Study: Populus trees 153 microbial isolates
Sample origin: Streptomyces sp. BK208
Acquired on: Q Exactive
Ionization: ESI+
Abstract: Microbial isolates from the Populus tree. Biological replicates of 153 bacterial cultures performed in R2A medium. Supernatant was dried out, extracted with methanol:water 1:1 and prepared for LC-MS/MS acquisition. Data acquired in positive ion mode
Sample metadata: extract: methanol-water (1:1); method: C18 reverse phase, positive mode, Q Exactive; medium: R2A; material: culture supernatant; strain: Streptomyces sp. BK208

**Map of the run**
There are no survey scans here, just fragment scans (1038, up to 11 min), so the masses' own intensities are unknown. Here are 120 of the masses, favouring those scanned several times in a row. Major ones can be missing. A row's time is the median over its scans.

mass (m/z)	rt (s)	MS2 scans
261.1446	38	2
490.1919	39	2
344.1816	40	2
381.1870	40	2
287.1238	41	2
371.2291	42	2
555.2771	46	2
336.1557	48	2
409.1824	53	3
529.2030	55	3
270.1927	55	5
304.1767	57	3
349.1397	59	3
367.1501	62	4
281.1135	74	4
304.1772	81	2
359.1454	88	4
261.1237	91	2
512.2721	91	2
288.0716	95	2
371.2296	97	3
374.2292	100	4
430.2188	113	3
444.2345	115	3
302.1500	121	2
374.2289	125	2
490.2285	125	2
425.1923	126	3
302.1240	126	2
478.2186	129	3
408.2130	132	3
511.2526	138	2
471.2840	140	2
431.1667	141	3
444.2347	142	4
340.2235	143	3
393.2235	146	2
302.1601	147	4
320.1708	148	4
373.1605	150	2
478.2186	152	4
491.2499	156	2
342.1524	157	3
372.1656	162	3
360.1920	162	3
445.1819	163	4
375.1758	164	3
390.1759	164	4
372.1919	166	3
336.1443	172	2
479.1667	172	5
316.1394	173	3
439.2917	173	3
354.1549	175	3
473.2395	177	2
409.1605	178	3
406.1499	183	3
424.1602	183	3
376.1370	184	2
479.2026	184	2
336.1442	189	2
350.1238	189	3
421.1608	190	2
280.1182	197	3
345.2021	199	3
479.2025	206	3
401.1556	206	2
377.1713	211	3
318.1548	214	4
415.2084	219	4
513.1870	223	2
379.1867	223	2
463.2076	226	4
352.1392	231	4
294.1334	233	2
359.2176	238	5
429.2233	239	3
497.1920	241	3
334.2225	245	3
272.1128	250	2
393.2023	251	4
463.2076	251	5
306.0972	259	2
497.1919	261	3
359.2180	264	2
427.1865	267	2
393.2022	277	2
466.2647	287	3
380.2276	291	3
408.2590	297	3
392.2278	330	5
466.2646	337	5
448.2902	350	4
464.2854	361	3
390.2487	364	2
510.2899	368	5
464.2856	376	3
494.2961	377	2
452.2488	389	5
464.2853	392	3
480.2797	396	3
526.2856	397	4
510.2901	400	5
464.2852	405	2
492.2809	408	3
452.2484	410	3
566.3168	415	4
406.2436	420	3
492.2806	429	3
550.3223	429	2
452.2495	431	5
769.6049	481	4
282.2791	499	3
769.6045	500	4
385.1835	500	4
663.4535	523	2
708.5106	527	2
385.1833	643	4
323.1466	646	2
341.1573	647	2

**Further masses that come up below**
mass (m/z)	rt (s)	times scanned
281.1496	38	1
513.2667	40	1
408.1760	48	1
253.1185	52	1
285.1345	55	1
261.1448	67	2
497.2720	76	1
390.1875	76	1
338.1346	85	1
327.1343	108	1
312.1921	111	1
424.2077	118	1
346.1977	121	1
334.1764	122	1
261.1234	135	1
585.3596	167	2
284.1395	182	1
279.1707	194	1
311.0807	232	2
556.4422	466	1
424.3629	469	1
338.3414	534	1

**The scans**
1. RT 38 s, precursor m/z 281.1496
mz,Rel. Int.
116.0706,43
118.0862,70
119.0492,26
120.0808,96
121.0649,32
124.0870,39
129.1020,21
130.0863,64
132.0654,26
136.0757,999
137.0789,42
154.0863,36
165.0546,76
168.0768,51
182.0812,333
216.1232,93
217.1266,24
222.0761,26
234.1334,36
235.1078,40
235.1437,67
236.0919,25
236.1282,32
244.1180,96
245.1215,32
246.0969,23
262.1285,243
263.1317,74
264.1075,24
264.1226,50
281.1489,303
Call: Tentatively Tyrosyl-Valine, CC(C)C(NC(=O)C(N)Cc1ccc(O)cc1)C(=O)O or a related isomer (C14H20N2O4, [M+H]+).
Peak formulas, by exact mass:
  116.0706 C5H10NO2+
  118.0862 C5H12NO2+
  120.0808 C8H10N+
  130.0863 C6H12NO2+
  136.0757 C8H10NO+
  165.0546 C9H9O3+
  182.0812 C9H12NO3+
  216.1232 C10H18NO4+
  235.1078 C12H15N2O3+
  235.1437 C13H19N2O2+
  264.1226 C14H18NO4+
  281.1489 C14H21N2O4+ (precursor)

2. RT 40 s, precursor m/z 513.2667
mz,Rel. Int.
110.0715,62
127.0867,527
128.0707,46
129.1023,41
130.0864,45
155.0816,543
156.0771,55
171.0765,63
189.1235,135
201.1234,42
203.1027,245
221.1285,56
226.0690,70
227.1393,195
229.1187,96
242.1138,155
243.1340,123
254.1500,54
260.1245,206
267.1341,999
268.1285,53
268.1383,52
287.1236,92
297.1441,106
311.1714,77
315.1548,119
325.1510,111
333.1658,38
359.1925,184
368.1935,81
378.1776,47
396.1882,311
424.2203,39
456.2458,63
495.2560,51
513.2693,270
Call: Tentatively CC(C)C(NC(=O)C1CCCN1C(=O)CN)C(=O)NCC(=O)N1CCCC1C(=O)NC(CO)C(=O)O or a related isomer (C22H36N6O8, [M+H]+). Likely class: Polypeptides. This scan alone may not settle the call.
Peak formulas, by exact mass:
  110.0715 C5H8N3+
  127.0867 C6H11N2O+
  128.0707 C6H10NO2+
  129.1023 C6H13N2O+
  130.0864 C6H12NO2+
  155.0816 C7H11N2O2+
  156.0771 C6H10N3O2+
  171.0765 C7H11N2O3+
  189.1235 C8H17N2O3+
  201.1234 C9H17N2O3+
  203.1027 C8H15N2O4+
  221.1285 C12H17N2O2+
  227.1393 C11H19N2O3+
  229.1187 C10H17N2O4+
  242.1138 C10H16N3O4+
  243.1340 C11H19N2O4+
  254.1500 C12H20N3O3+
  260.1245 C10H18N3O5+
  267.1341 C13H19N2O4+
  268.1285 C12H18N3O4+
  287.1236 C12H19N2O6+
  297.1441 C14H21N2O5+
  315.1548 C14H23N2O6+
  325.1510 C14H21N4O5+
  359.1925 C15H27N4O6+
  368.1935 C16H26N5O5+
  378.1776 C17H24N5O5+
  396.1882 C17H26N5O6+
  456.2458 C20H34N5O7+
  495.2560 C22H35N6O7+
  513.2693 C22H37N6O8+ (precursor)

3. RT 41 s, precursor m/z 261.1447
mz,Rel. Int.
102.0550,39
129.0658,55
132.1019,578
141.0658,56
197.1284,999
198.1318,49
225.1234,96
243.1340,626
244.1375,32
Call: Tentatively Glu-Leu, CC(C)CC(NC(=O)C(N)CCC(=O)O)C(=O)O or a related isomer (C11H20N2O5, [M+H]+).
Possible structures for C11H20N2O5 [M+H]+ (probability):
  Glu-Leu, CC(C)CC(NC(=O)C(N)CCC(=O)O)C(=O)O 0.34
  glutamylisoleucine, CCC(C)C(NC(=O)C(N)CCC(=O)O)C(=O)O 0.05
  not listed 0.61
Peak formulas, by exact mass:
  129.0658 C5H9N2O2+
  132.1019 C6H14NO2+
  141.0658 C6H9N2O2+
  197.1284 C10H17N2O2+
  225.1234 C11H17N2O3+
  243.1340 C11H19N2O4+

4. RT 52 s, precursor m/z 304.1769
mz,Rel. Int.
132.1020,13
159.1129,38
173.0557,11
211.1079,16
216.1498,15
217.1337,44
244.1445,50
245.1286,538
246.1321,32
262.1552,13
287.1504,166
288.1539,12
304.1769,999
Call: Tentatively N=C(N)NCCCC1NC(=O)C(Cc2ccccc2)NC1=O or a related isomer (C15H21N5O2, [M+H]+). Likely class: Carboxylic acids and derivatives.
Peak formulas, by exact mass:
  159.1129 C7H15N2O2+
  217.1337 C13H17N2O+
  244.1445 C14H18N3O+
  245.1286 C14H17N2O2+
  287.1504 C15H19N4O2+
  304.1769 C15H22N5O2+ (precursor)

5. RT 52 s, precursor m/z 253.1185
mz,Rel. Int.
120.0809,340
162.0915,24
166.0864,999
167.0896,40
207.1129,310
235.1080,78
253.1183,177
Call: Tentative: Ser-phe (C12H16N2O4, [M+H]+), NC(CO)C(=O)NC(Cc1ccccc1)C(=O)O, or a close isomer.
Peak formulas, by exact mass:
  120.0809 C8H10N+
  162.0915 C10H12NO+
  166.0864 C9H12NO2+
  207.1129 C11H15N2O2+
  235.1080 C12H15N2O3+
  253.1183 C12H17N2O4+ (precursor)

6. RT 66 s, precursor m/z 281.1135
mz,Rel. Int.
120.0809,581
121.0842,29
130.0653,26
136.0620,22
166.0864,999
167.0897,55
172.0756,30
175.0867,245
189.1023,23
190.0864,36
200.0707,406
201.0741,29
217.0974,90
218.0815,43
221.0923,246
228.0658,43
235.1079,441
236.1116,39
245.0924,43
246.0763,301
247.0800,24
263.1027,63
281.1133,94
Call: Asp-Phe, C13H16N2O5, [M+H]+, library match (level 2). SMILES NC(CC(=O)O)C(O)=NC(Cc1ccccc1)C(=O)O.
Peak formulas, by exact mass:
  120.0809 C8H10N+ phenylalanine immonium
  130.0653 C9H8N+
  166.0864 C9H12NO2+
  172.0756 C11H10NO+
  175.0867 C10H11N2O+
  189.1023 C11H13N2O+
  190.0864 C11H12NO2+
  200.0707 C12H10NO2+
  217.0974 C12H13N2O2+
  218.0815 C12H12NO3+
  221.0923 C11H13N2O3+
  228.0658 C13H10NO3+
  235.1079 C12H15N2O3+
  245.0924 C13H13N2O3+
  246.0763 C13H12NO4+
  263.1027 C13H15N2O4+
  281.1133 C13H17N2O5+ (precursor)

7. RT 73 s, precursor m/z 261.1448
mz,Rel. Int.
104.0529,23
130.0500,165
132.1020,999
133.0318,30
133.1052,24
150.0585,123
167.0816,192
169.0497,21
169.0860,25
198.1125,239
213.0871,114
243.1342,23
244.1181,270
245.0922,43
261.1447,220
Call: [M+H]+ of C11H20N2O5; probably gamma-Glutamylleucine, CC(C)CC(NC(=O)CCC(N)C(=O)O)C(=O)O or a near isomer.
Possible structures for C11H20N2O5 [M+H]+ (probability):
  gamma-Glutamylleucine, CC(C)CC(NC(=O)CCC(N)C(=O)O)C(=O)O 0.28
  gamma-Glu-Ile, CCC(C)C(NC(=O)CCC(N)C(=O)O)C(=O)O 0.09
  not listed 0.63
Peak formulas, by exact mass:
  130.0500 C5H8NO3+
  132.1020 C6H14NO2+
  167.0816 C8H11N2O2+
  198.1125 C10H16NO3+
  213.0871 C9H13N2O4+
  244.1181 C11H18NO5+
  261.1447 C11H21N2O5+ (precursor)

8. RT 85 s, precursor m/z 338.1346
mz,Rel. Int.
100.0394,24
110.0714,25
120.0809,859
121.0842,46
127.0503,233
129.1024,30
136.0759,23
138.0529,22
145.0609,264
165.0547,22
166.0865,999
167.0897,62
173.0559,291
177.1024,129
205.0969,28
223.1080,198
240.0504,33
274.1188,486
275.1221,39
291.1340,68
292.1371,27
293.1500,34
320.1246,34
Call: Tentatively Asp-Gly-Phe, NC(CC(=O)O)C(=O)NCC(=O)NC(Cc1ccccc1)C(=O)O or a related isomer (C15H19N3O6, [M+H]+).
Peak formulas, by exact mass:
  120.0809 C8H10N+
  127.0503 C5H7N2O2+
  145.0609 C5H9N2O3+
  166.0865 C9H12NO2+
  173.0559 C6H9N2O4+
  177.1024 C10H13N2O+
  223.1080 C11H15N2O3+
  274.1188 C14H16N3O3+

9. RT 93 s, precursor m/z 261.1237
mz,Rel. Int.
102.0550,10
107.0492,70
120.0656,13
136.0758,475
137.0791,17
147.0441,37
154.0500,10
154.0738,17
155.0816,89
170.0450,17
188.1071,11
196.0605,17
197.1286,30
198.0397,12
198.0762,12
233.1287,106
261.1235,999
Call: Formula C14H16N2O3, ion [M+H]+. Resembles cyclo(tyrosyl-prolyl) (C1(Cc2ccc(O)cc2)N=C(O)C2CCCN2C1=O) but not peak for peak; possibly an isomer.
Peak formulas, by exact mass:
  107.0492 C7H7O+
  136.0758 C8H10NO+
  147.0441 C9H7O2+
  155.0816 C7H11N2O2+
  188.1071 C12H14NO+
  233.1287 C13H17N2O2+
  261.1235 C14H17N2O3+ (precursor)

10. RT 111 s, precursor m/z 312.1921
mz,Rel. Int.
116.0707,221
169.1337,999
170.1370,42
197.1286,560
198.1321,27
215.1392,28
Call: Tentatively Pro-Val-Pro, CC(C)C(NC(=O)C1CCCN1)C(=O)N1CCCC1C(=O)O or a related isomer (C15H25N3O4, [M+H]+). Likely class: Carboxylic acids and derivatives.
Possible structures for C15H25N3O4 [M+H]+ (probability):
  Pro-Val-Pro, CC(C)C(NC(=O)C1CCCN1)C(=O)N1CCCC1C(=O)O 0.30
  Val-pro-pro, CC(C)C(N)C(=O)N1CCCC1C(=O)N1CCCC1C(=O)O 0.11
  not listed 0.59
Peak formulas, by exact mass:
  116.0707 C5H10NO2+
  169.1337 C9H17N2O+
  197.1286 C10H17N2O2+

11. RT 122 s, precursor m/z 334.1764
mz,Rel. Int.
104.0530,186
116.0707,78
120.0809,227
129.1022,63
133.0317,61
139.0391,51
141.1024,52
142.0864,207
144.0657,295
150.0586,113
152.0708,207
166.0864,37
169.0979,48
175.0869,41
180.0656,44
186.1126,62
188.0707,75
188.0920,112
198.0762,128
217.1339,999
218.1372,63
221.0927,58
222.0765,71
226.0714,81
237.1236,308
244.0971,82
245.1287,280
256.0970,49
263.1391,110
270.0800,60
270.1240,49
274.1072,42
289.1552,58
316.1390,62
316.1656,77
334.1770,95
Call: Tentatively Pro-Phe-Ala, CC(NC(=O)C(Cc1ccccc1)NC(=O)C1CCCN1)C(=O)O or a related isomer (C17H23N3O4, [M+H]+).
Possible structures for C17H23N3O4 [M+H]+ (probability):
  Pro-Phe-Ala, CC(NC(=O)C(Cc1ccccc1)NC(=O)C1CCCN1)C(=O)O 0.23
  not listed 0.77
Peak formulas, by exact mass:
  116.0707 C5H10NO2+
  120.0809 C8H10N+
  129.1022 C6H13N2O+
  139.0391 C7H7O3+
  141.1024 C7H13N2O+
  142.0864 C7H12NO2+
  144.0657 C6H10NO3+
  152.0708 C8H10NO2+
  169.0979 C8H13N2O2+
  175.0869 C10H11N2O+
  180.0656 C9H10NO3+
  186.1126 C9H16NO3+
  188.0707 C11H10NO2+
  188.0920 C8H14NO4+
  198.0762 C9H12NO4+
  217.1339 C13H17N2O+
  221.0927 C11H13N2O3+
  222.0765 C11H12NO4+
  237.1236 C12H17N2O3+
  244.0971 C14H14NO3+
  245.1287 C14H17N2O2+
  256.0970 C15H14NO3+
  263.1391 C14H19N2O3+
  270.1240 C15H16N3O2+
  274.1072 C15H16NO4+
  289.1552 C16H21N2O3+
  316.1656 C17H22N3O3+
  334.1770 C17H24N3O4+ (precursor)

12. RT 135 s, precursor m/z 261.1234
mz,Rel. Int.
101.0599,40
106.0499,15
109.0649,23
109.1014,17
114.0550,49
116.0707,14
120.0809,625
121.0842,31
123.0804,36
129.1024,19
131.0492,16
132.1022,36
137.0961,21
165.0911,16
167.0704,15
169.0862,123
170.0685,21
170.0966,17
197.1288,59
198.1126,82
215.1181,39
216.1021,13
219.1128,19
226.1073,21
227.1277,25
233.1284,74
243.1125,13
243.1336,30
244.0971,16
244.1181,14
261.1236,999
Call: Tentatively cyclo(Phe-4-Hyp), O=C1C(Cc2ccccc2)N=C(O)C2CC(O)CN12 or a related isomer (C14H16N2O3, [M+H]+).
Possible structures for C14H16N2O3 [M+H]+ (probability):
  cyclo(Phe-4-Hyp), O=C1C(Cc2ccccc2)N=C(O)C2CC(O)CN12 0.36
  cyclo(-L-Phe-D-6-Hyp), O=C1C(Cc2ccccc2)N=C(O)C2(O)CCCN12 0.16
  not listed 0.48
Peak formulas, by exact mass:
  101.0599 C5H9O2+
  114.0550 C5H8NO2+
  120.0809 C8H10N+
  123.0804 C8H11O+
  169.0862 C9H13O3+
  215.1181 C13H15N2O+
  233.1284 C13H17N2O2+
  261.1236 C14H17N2O3+ (precursor)

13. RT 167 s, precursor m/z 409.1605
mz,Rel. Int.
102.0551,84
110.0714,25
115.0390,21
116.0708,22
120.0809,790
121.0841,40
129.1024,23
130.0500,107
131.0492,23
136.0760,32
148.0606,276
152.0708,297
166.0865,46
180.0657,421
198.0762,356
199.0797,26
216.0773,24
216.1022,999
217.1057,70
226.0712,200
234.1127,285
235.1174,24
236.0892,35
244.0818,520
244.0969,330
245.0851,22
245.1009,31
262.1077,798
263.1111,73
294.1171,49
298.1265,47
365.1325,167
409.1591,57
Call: Tentatively O=C(O)CCCC(=O)NC(CCC(=O)O)C(=O)NC(Cc1ccccc1)C(=O)O or a related isomer (C19H24N2O8, [M+H]+).
Possible structures for C19H24N2O8 [M+H]+ (probability):
  O=C(O)CCCC(=O)NC(CCC(=O)O)C(=O)NC(Cc1ccccc1)C(=O)O 0.33
  not listed 0.67
Peak formulas, by exact mass:
  102.0551 C4H8NO2+
  120.0809 C8H10N+
  130.0500 C5H8NO3+
  148.0606 C5H10NO4+
  152.0708 C8H10NO2+
  166.0865 C9H12NO2+
  180.0657 C9H10NO3+
  198.0762 C9H12NO4+
  216.1022 C13H14NO2+
  226.0712 C10H12NO5+
  234.1127 C13H16NO3+
  244.0818 C10H14NO6+
  244.0969 C14H14NO3+
  262.1077 C14H16NO4+
  409.1591 C19H25N2O8+ (precursor)

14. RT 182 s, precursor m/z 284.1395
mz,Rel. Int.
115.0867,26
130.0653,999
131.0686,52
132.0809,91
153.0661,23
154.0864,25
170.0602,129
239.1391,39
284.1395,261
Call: [M+H]+, C16H17N3O2, O=C1NC(Cc2c[nH]c3ccccc23)C(=O)N2CCCC12, cyclo(L-Trp-L-Pro) [level 2] A positional isomer or stereoisomer could give the same spectrum.
Peak formulas, by exact mass:
  115.0867 C5H11N2O+
  130.0653 C9H8N+ indolylmethyl (quinolinium)
  132.0809 C9H10N+
  153.0661 C7H9N2O2+
  170.0602 C11H8NO+
  284.1395 C16H18N3O2+ (precursor)

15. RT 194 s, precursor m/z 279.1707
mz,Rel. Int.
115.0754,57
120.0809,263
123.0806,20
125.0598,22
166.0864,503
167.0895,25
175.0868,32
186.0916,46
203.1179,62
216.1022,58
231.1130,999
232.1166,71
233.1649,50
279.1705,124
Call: Tentatively H-Leu-Phe-OH, CC(C)CC(N)C(=O)NC(Cc1ccccc1)C(=O)O or a related isomer (C15H22N2O3, [M+H]+).
Peak formulas, by exact mass:
  115.0754 C6H11O2+
  120.0809 C8H10N+
  166.0864 C9H12NO2+
  186.0916 C12H12NO+
  203.1179 C12H15N2O+
  216.1022 C13H14NO2+
  231.1130 C13H15N2O2+
  233.1649 C14H21N2O+
  279.1705 C15H23N2O3+ (precursor)

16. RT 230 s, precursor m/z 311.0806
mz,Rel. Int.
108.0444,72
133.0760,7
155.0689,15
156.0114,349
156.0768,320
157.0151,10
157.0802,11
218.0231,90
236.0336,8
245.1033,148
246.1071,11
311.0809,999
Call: Neutral formula C12H14N4O4S ([M+H]+); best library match Sulfadimethoxine, SMILES O(C)c1cc(NS(=O)(=O)c2ccc(N)cc2)nc(OC)n1. Isomers are not excluded.
Peak formulas, by exact mass:
  108.0444 C6H6NO+
  156.0114 C6H6NO2S+
  156.0768 C6H10N3O2+
  218.0231 C6H8N3O4S+
  245.1033 C12H13N4O2+
  311.0809 C12H15N4O4S+ (precursor)

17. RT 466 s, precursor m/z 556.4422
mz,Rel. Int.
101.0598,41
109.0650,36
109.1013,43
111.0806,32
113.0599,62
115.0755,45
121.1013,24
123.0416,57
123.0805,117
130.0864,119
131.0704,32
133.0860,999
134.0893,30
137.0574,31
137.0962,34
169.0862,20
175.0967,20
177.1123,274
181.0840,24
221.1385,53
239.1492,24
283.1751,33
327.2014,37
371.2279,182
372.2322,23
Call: Tentatively Octaethylene glycol monododecyl ether, CCCCCCCCCCCCOCCOCCOCCOCCOCCOCCOCCOCCO or a related isomer (C28H58O9, [M+NH4]+).
Peak formulas, by exact mass:
  101.0598 C5H9O2+
  109.1013 C8H13+
  113.0599 C6H9O2+
  115.0755 C6H11O2+
  123.0805 C8H11O+
  133.0860 C6H13O3+
  177.1123 C8H17O4+
  221.1385 C10H21O5+
  371.2279 C16H35O9+

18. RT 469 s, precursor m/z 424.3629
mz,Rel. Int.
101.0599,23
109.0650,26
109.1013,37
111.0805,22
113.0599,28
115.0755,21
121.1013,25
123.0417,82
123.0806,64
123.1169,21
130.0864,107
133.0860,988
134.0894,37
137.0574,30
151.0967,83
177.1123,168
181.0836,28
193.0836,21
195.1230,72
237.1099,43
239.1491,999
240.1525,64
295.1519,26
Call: [M+NH4]+ of C22H46O6; probably Laureth-5, CCCCCCCCCCCCOCCOCCOCCOCCOCCO or a near isomer.
Possible structures for C22H46O6 [M+NH4]+ (probability):
  Laureth-5, CCCCCCCCCCCCOCCOCCOCCOCCOCCO 0.43
  CCCCCCCCCCC(C)OCCOCCOCCOCCOCCO 0.17
  CCCCCCCCCC(CC)OCCOCCOCCOCCOCCO 0.04
  CCCCCCCC(CCCC)OCCOCCOCCOCCOCCO 0.03
  not listed 0.33
Peak formulas, by exact mass:
  123.0806 C8H11O+
  151.0967 C6H15O4+
  195.1230 C8H19O5+
  239.1491 C10H23O6+

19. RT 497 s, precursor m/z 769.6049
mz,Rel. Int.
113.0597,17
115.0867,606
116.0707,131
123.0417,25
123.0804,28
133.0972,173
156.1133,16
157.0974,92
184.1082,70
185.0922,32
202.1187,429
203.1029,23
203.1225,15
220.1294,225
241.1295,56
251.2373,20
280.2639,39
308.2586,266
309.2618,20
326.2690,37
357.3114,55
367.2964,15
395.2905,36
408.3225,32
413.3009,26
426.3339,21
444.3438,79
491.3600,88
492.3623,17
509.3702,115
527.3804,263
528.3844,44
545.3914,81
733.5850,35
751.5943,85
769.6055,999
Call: Tentatively CC(C)CCCCCCCCCCCC(=O)OC(CCCCCCCCCCCC(C)C)CC(=O)NCC(=O)NC(CO)C(=O)NC(CCCN)C(=O)O or a related isomer (C42H80N4O8, [M+H]+).
Possible structures for C42H80N4O8 [M+H]+ (probability):
  CC(C)CCCCCCCCCCCC(=O)OC(CCCCCCCCCCCC(C)C)CC(=O)NCC(=O)NC(CO)C(=O)NC(CCCN)C(=O)O 0.31
  not listed 0.69
Peak formulas, by exact mass:
  115.0867 C5H11N2O+
  116.0707 C5H10NO2+
  123.0804 C8H11O+
  133.0972 C5H13N2O2+
  157.0974 C7H13N2O2+
  184.1082 C8H14N3O2+
  185.0922 C8H13N2O3+
  202.1187 C8H16N3O3+
  220.1294 C8H18N3O4+
  241.1295 C10H17N4O3+
  280.2639 C18H34NO+
  308.2586 C19H34NO2+
  326.2690 C19H36NO3+
  357.3114 C20H41N2O3+
  395.2905 C22H39N2O4+
  408.3225 C23H42N3O3+
  413.3009 C22H41N2O5+
  444.3438 C23H46N3O5+
  491.3600 C26H51O8+
  509.3702 C27H49N4O5+
  527.3804 C27H51N4O6+
  545.3914 C27H53N4O7+
  733.5850 C42H77N4O6+
  751.5943 C42H79N4O7+
  769.6055 C42H81N4O8+ (precursor)

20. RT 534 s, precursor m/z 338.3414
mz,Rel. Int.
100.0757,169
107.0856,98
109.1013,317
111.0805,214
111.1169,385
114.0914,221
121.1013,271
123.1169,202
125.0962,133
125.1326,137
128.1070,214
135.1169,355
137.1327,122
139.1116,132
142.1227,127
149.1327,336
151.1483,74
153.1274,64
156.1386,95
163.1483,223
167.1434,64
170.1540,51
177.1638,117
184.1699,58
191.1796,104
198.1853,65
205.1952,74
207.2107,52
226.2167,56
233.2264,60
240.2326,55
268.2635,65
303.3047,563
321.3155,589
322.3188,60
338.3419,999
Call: [M+H]+ of FA 22:1 amide, C22H43NO; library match, given at the level the spectrum supports. The chain is known only by its carbons and double bonds.
Peak formulas, by exact mass:
  109.1013 C8H13+
  111.1169 C8H15+
  114.0914 C6H12NO+
  121.1013 C9H13+
  123.1169 C9H15+
  125.1326 C9H17+
  128.1070 C7H14NO+
  135.1169 C10H15+
  137.1327 C10H17+
  139.1116 C9H15O+
  142.1227 C8H16NO+
  149.1327 C11H17+
  151.1483 C11H19+
  153.1274 C10H17O+
  156.1386 C9H18NO+
  163.1483 C12H19+
  167.1434 C11H19O+
  170.1540 C10H20NO+
  177.1638 C13H21+
  184.1699 C11H22NO+
  198.1853 C12H24NO+
  207.2107 C15H27+
  226.2167 C14H28NO+
  240.2326 C15H30NO+
  268.2635 C17H34NO+
  303.3047 C22H39+
  321.3155 C22H41O+
  338.3419 C22H44NO+ (precursor)

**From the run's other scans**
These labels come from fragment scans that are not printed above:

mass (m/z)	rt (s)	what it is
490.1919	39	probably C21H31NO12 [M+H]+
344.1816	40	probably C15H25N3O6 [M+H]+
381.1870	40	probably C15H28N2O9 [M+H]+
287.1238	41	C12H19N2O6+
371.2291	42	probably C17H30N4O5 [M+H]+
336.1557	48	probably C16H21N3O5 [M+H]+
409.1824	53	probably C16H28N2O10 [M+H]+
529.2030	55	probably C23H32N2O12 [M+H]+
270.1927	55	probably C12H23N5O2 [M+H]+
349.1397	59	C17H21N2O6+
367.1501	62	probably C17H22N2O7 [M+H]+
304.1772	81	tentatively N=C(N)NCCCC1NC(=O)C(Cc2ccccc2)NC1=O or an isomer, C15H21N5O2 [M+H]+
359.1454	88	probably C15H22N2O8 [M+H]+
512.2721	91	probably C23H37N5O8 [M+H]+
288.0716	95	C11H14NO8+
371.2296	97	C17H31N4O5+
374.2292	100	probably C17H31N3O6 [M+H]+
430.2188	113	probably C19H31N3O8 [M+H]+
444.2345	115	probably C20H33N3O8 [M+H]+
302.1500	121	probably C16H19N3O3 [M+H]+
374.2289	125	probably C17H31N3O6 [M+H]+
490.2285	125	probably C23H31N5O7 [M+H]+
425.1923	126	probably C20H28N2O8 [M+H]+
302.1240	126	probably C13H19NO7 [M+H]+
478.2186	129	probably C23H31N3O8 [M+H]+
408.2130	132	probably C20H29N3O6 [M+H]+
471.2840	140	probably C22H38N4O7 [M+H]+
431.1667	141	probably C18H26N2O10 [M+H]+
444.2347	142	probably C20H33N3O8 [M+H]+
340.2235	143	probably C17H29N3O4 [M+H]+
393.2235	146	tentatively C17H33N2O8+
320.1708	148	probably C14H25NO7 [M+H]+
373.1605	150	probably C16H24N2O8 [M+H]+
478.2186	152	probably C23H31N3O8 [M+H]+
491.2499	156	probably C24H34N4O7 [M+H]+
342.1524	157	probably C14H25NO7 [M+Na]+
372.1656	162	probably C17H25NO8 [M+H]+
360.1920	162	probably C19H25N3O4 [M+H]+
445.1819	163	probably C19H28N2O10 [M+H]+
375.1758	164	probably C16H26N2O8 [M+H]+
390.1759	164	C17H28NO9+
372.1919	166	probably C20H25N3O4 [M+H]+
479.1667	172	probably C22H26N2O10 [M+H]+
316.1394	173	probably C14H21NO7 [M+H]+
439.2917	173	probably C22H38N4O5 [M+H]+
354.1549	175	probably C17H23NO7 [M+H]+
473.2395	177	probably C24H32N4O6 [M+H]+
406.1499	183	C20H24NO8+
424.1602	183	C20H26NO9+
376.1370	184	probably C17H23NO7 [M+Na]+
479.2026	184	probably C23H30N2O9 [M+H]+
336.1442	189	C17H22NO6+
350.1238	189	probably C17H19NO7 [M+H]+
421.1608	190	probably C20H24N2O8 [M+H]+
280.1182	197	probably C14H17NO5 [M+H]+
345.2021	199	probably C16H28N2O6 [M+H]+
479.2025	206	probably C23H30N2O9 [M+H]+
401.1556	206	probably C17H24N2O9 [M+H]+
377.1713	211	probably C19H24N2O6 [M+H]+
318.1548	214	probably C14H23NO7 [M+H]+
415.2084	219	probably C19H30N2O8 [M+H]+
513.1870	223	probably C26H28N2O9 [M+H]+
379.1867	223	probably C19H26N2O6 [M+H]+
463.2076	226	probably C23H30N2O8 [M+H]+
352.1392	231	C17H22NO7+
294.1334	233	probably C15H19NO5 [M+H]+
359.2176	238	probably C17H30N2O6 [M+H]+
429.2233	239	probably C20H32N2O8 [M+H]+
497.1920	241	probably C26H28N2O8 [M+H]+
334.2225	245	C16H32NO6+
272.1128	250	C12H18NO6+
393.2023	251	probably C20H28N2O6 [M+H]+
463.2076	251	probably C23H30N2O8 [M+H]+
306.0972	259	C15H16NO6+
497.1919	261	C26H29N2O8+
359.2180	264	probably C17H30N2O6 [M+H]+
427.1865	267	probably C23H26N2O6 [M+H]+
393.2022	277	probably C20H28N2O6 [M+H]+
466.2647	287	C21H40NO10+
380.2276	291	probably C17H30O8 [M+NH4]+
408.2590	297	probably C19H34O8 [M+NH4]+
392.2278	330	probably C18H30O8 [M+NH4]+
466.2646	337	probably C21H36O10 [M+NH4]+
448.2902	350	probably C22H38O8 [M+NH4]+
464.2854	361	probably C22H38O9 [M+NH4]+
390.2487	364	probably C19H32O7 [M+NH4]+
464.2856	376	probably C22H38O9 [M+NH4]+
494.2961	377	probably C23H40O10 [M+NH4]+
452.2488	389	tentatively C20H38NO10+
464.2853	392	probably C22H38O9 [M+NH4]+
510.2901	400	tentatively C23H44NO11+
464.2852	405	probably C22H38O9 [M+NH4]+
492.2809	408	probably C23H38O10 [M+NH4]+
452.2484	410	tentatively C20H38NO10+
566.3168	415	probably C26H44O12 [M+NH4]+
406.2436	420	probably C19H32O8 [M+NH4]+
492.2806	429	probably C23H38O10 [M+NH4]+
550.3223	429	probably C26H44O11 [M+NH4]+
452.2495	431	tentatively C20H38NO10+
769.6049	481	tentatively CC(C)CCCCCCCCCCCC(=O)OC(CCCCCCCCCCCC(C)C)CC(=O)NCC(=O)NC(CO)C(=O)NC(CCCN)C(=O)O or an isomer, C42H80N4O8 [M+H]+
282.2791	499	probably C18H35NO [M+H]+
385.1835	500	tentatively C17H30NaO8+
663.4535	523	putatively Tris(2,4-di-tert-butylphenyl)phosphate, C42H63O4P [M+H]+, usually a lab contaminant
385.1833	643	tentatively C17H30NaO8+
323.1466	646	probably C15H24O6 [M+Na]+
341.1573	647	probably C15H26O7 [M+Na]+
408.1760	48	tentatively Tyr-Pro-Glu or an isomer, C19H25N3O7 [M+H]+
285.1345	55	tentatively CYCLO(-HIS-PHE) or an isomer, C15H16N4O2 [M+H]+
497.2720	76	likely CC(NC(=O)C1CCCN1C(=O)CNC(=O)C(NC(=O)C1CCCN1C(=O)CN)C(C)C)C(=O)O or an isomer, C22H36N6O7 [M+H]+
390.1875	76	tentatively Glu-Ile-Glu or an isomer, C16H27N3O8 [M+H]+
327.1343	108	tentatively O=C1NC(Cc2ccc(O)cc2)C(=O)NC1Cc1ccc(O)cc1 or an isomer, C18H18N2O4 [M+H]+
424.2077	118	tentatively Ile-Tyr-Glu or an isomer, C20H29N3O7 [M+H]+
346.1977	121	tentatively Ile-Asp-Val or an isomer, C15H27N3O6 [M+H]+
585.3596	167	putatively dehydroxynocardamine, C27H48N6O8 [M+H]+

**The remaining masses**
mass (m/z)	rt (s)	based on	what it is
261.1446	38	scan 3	tentatively Glu-Leu or an isomer, C11H20N2O5 [M+H]+
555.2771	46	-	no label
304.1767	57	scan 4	tentatively N=C(N)NCCCC1NC(=O)C(Cc2ccccc2)NC1=O or an isomer, C15H21N5O2 [M+H]+
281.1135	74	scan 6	putatively Asp-Phe, C13H16N2O5 [M+H]+
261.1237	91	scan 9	tentatively cyclo(tyrosyl-prolyl) or an isomer, C14H16N2O3 [M+H]+
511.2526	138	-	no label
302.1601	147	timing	probably [M+H-H2O]+ of the molecule that gives 320.1708 (C14H25NO7)
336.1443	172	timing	probably [M+H-H2O]+ of the molecule that gives 354.1549 (C17H23NO7)
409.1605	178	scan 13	tentatively O=C(O)CCCC(=O)NC(CCC(=O)O)C(=O)NC(Cc1ccccc1)C(=O)O or an isomer, C19H24N2O8 [M+H]+
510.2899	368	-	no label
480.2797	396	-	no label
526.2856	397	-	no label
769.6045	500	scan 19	tentatively CC(C)CCCCCCCCCCCC(=O)OC(CCCCCCCCCCCC(C)C)CC(=O)NCC(=O)NC(CO)C(=O)NC(CCCN)C(=O)O or an isomer, C42H80N4O8 [M+H]+
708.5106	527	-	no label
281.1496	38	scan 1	tentatively Tyrosyl-Valine or an isomer, C14H20N2O4 [M+H]+
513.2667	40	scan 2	tentatively CC(C)C(NC(=O)C1CCCN1C(=O)CN)C(=O)NCC(=O)N1CCCC1C(=O)NC(CO)C(=O)O or an isomer, C22H36N6O8 [M+H]+
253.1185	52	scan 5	tentatively Ser-phe or an isomer, C12H16N2O4 [M+H]+
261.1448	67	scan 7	likely gamma-Glutamylleucine or an isomer, C11H20N2O5 [M+H]+
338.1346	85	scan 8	tentatively Asp-Gly-Phe or an isomer, C15H19N3O6 [M+H]+
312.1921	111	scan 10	tentatively Pro-Val-Pro or an isomer, C15H25N3O4 [M+H]+
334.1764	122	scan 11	tentatively Pro-Phe-Ala or an isomer, C17H23N3O4 [M+H]+
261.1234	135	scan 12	tentatively cyclo(Phe-4-Hyp) or an isomer, C14H16N2O3 [M+H]+
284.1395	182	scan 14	putatively cyclo(L-Trp-L-Pro), C16H17N3O2 [M+H]+
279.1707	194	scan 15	tentatively H-Leu-Phe-OH or an isomer, C15H22N2O3 [M+H]+
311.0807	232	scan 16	putatively Sulfadimethoxine, C12H14N4O4S [M+H]+, often an added standard
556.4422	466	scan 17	tentatively Octaethylene glycol monododecyl ether or an isomer, C28H58O9 [M+NH4]+, usually a lab contaminant
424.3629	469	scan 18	likely Laureth-5 or an isomer, C22H46O6 [M+NH4]+, usually a lab contaminant
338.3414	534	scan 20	putatively FA 22:1 amide, C22H43NO [M+H]+, usually a lab contaminant

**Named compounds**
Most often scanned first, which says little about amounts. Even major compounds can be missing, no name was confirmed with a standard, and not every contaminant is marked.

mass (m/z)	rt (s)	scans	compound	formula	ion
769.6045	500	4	tentatively CC(C)CCCCCCCCCCCC(=O)OC(CCCCCCCCCCCC(C)C)CC(=O)NCC(=O)NC(CO)C(=O)NC(CCCN)C(=O)O or an isomer	C42H80N4O8	[M+H]+
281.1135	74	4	putatively Asp-Phe	C13H16N2O5	[M+H]+
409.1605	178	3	tentatively O=C(O)CCCC(=O)NC(CCC(=O)O)C(=O)NC(Cc1ccccc1)C(=O)O or an isomer	C19H24N2O8	[M+H]+
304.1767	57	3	tentatively N=C(N)NCCCC1NC(=O)C(Cc2ccccc2)NC1=O or an isomer	C15H21N5O2	[M+H]+
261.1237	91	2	tentatively cyclo(tyrosyl-prolyl) or an isomer	C14H16N2O3	[M+H]+
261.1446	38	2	tentatively Glu-Leu or an isomer	C11H20N2O5	[M+H]+
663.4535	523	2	putatively Tris(2,4-di-tert-butylphenyl)phosphate, usually a lab contaminant	C42H63O4P	[M+H]+
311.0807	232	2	putatively Sulfadimethoxine, often an added standard	C12H14N4O4S	[M+H]+
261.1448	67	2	likely gamma-Glutamylleucine or an isomer	C11H20N2O5	[M+H]+
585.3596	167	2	putatively dehydroxynocardamine	C27H48N6O8	[M+H]+
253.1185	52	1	tentatively Ser-phe or an isomer	C12H16N2O4	[M+H]+
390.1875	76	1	tentatively Glu-Ile-Glu or an isomer	C16H27N3O8	[M+H]+
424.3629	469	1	likely Laureth-5 or an isomer, usually a lab contaminant	C22H46O6	[M+NH4]+
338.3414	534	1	putatively FA 22:1 amide, usually a lab contaminant	C22H43NO	[M+H]+
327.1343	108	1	tentatively O=C1NC(Cc2ccc(O)cc2)C(=O)NC1Cc1ccc(O)cc1 or an isomer	C18H18N2O4	[M+H]+
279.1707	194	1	tentatively H-Leu-Phe-OH or an isomer	C15H22N2O3	[M+H]+
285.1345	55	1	tentatively CYCLO(-HIS-PHE) or an isomer	C15H16N4O2	[M+H]+
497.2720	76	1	likely CC(NC(=O)C1CCCN1C(=O)CNC(=O)C(NC(=O)C1CCCN1C(=O)CN)C(C)C)C(=O)O or an isomer	C22H36N6O7	[M+H]+
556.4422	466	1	tentatively Octaethylene glycol monododecyl ether or an isomer, usually a lab contaminant	C28H58O9	[M+NH4]+
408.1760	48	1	tentatively Tyr-Pro-Glu or an isomer	C19H25N3O7	[M+H]+
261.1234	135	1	tentatively cyclo(Phe-4-Hyp) or an isomer	C14H16N2O3	[M+H]+
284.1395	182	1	putatively cyclo(L-Trp-L-Pro)	C16H17N3O2	[M+H]+
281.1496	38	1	tentatively Tyrosyl-Valine or an isomer	C14H20N2O4	[M+H]+
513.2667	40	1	tentatively CC(C)C(NC(=O)C1CCCN1C(=O)CN)C(=O)NCC(=O)N1CCCC1C(=O)NC(CO)C(=O)O or an isomer	C22H36N6O8	[M+H]+
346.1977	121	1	tentatively Ile-Asp-Val or an isomer	C15H27N3O6	[M+H]+
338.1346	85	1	tentatively Asp-Gly-Phe or an isomer	C15H19N3O6	[M+H]+
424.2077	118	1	tentatively Ile-Tyr-Glu or an isomer	C20H29N3O7	[M+H]+
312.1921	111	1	tentatively Pro-Val-Pro or an isomer	C15H25N3O4	[M+H]+
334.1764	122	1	tentatively Pro-Phe-Ala or an isomer	C17H23N3O4	[M+H]+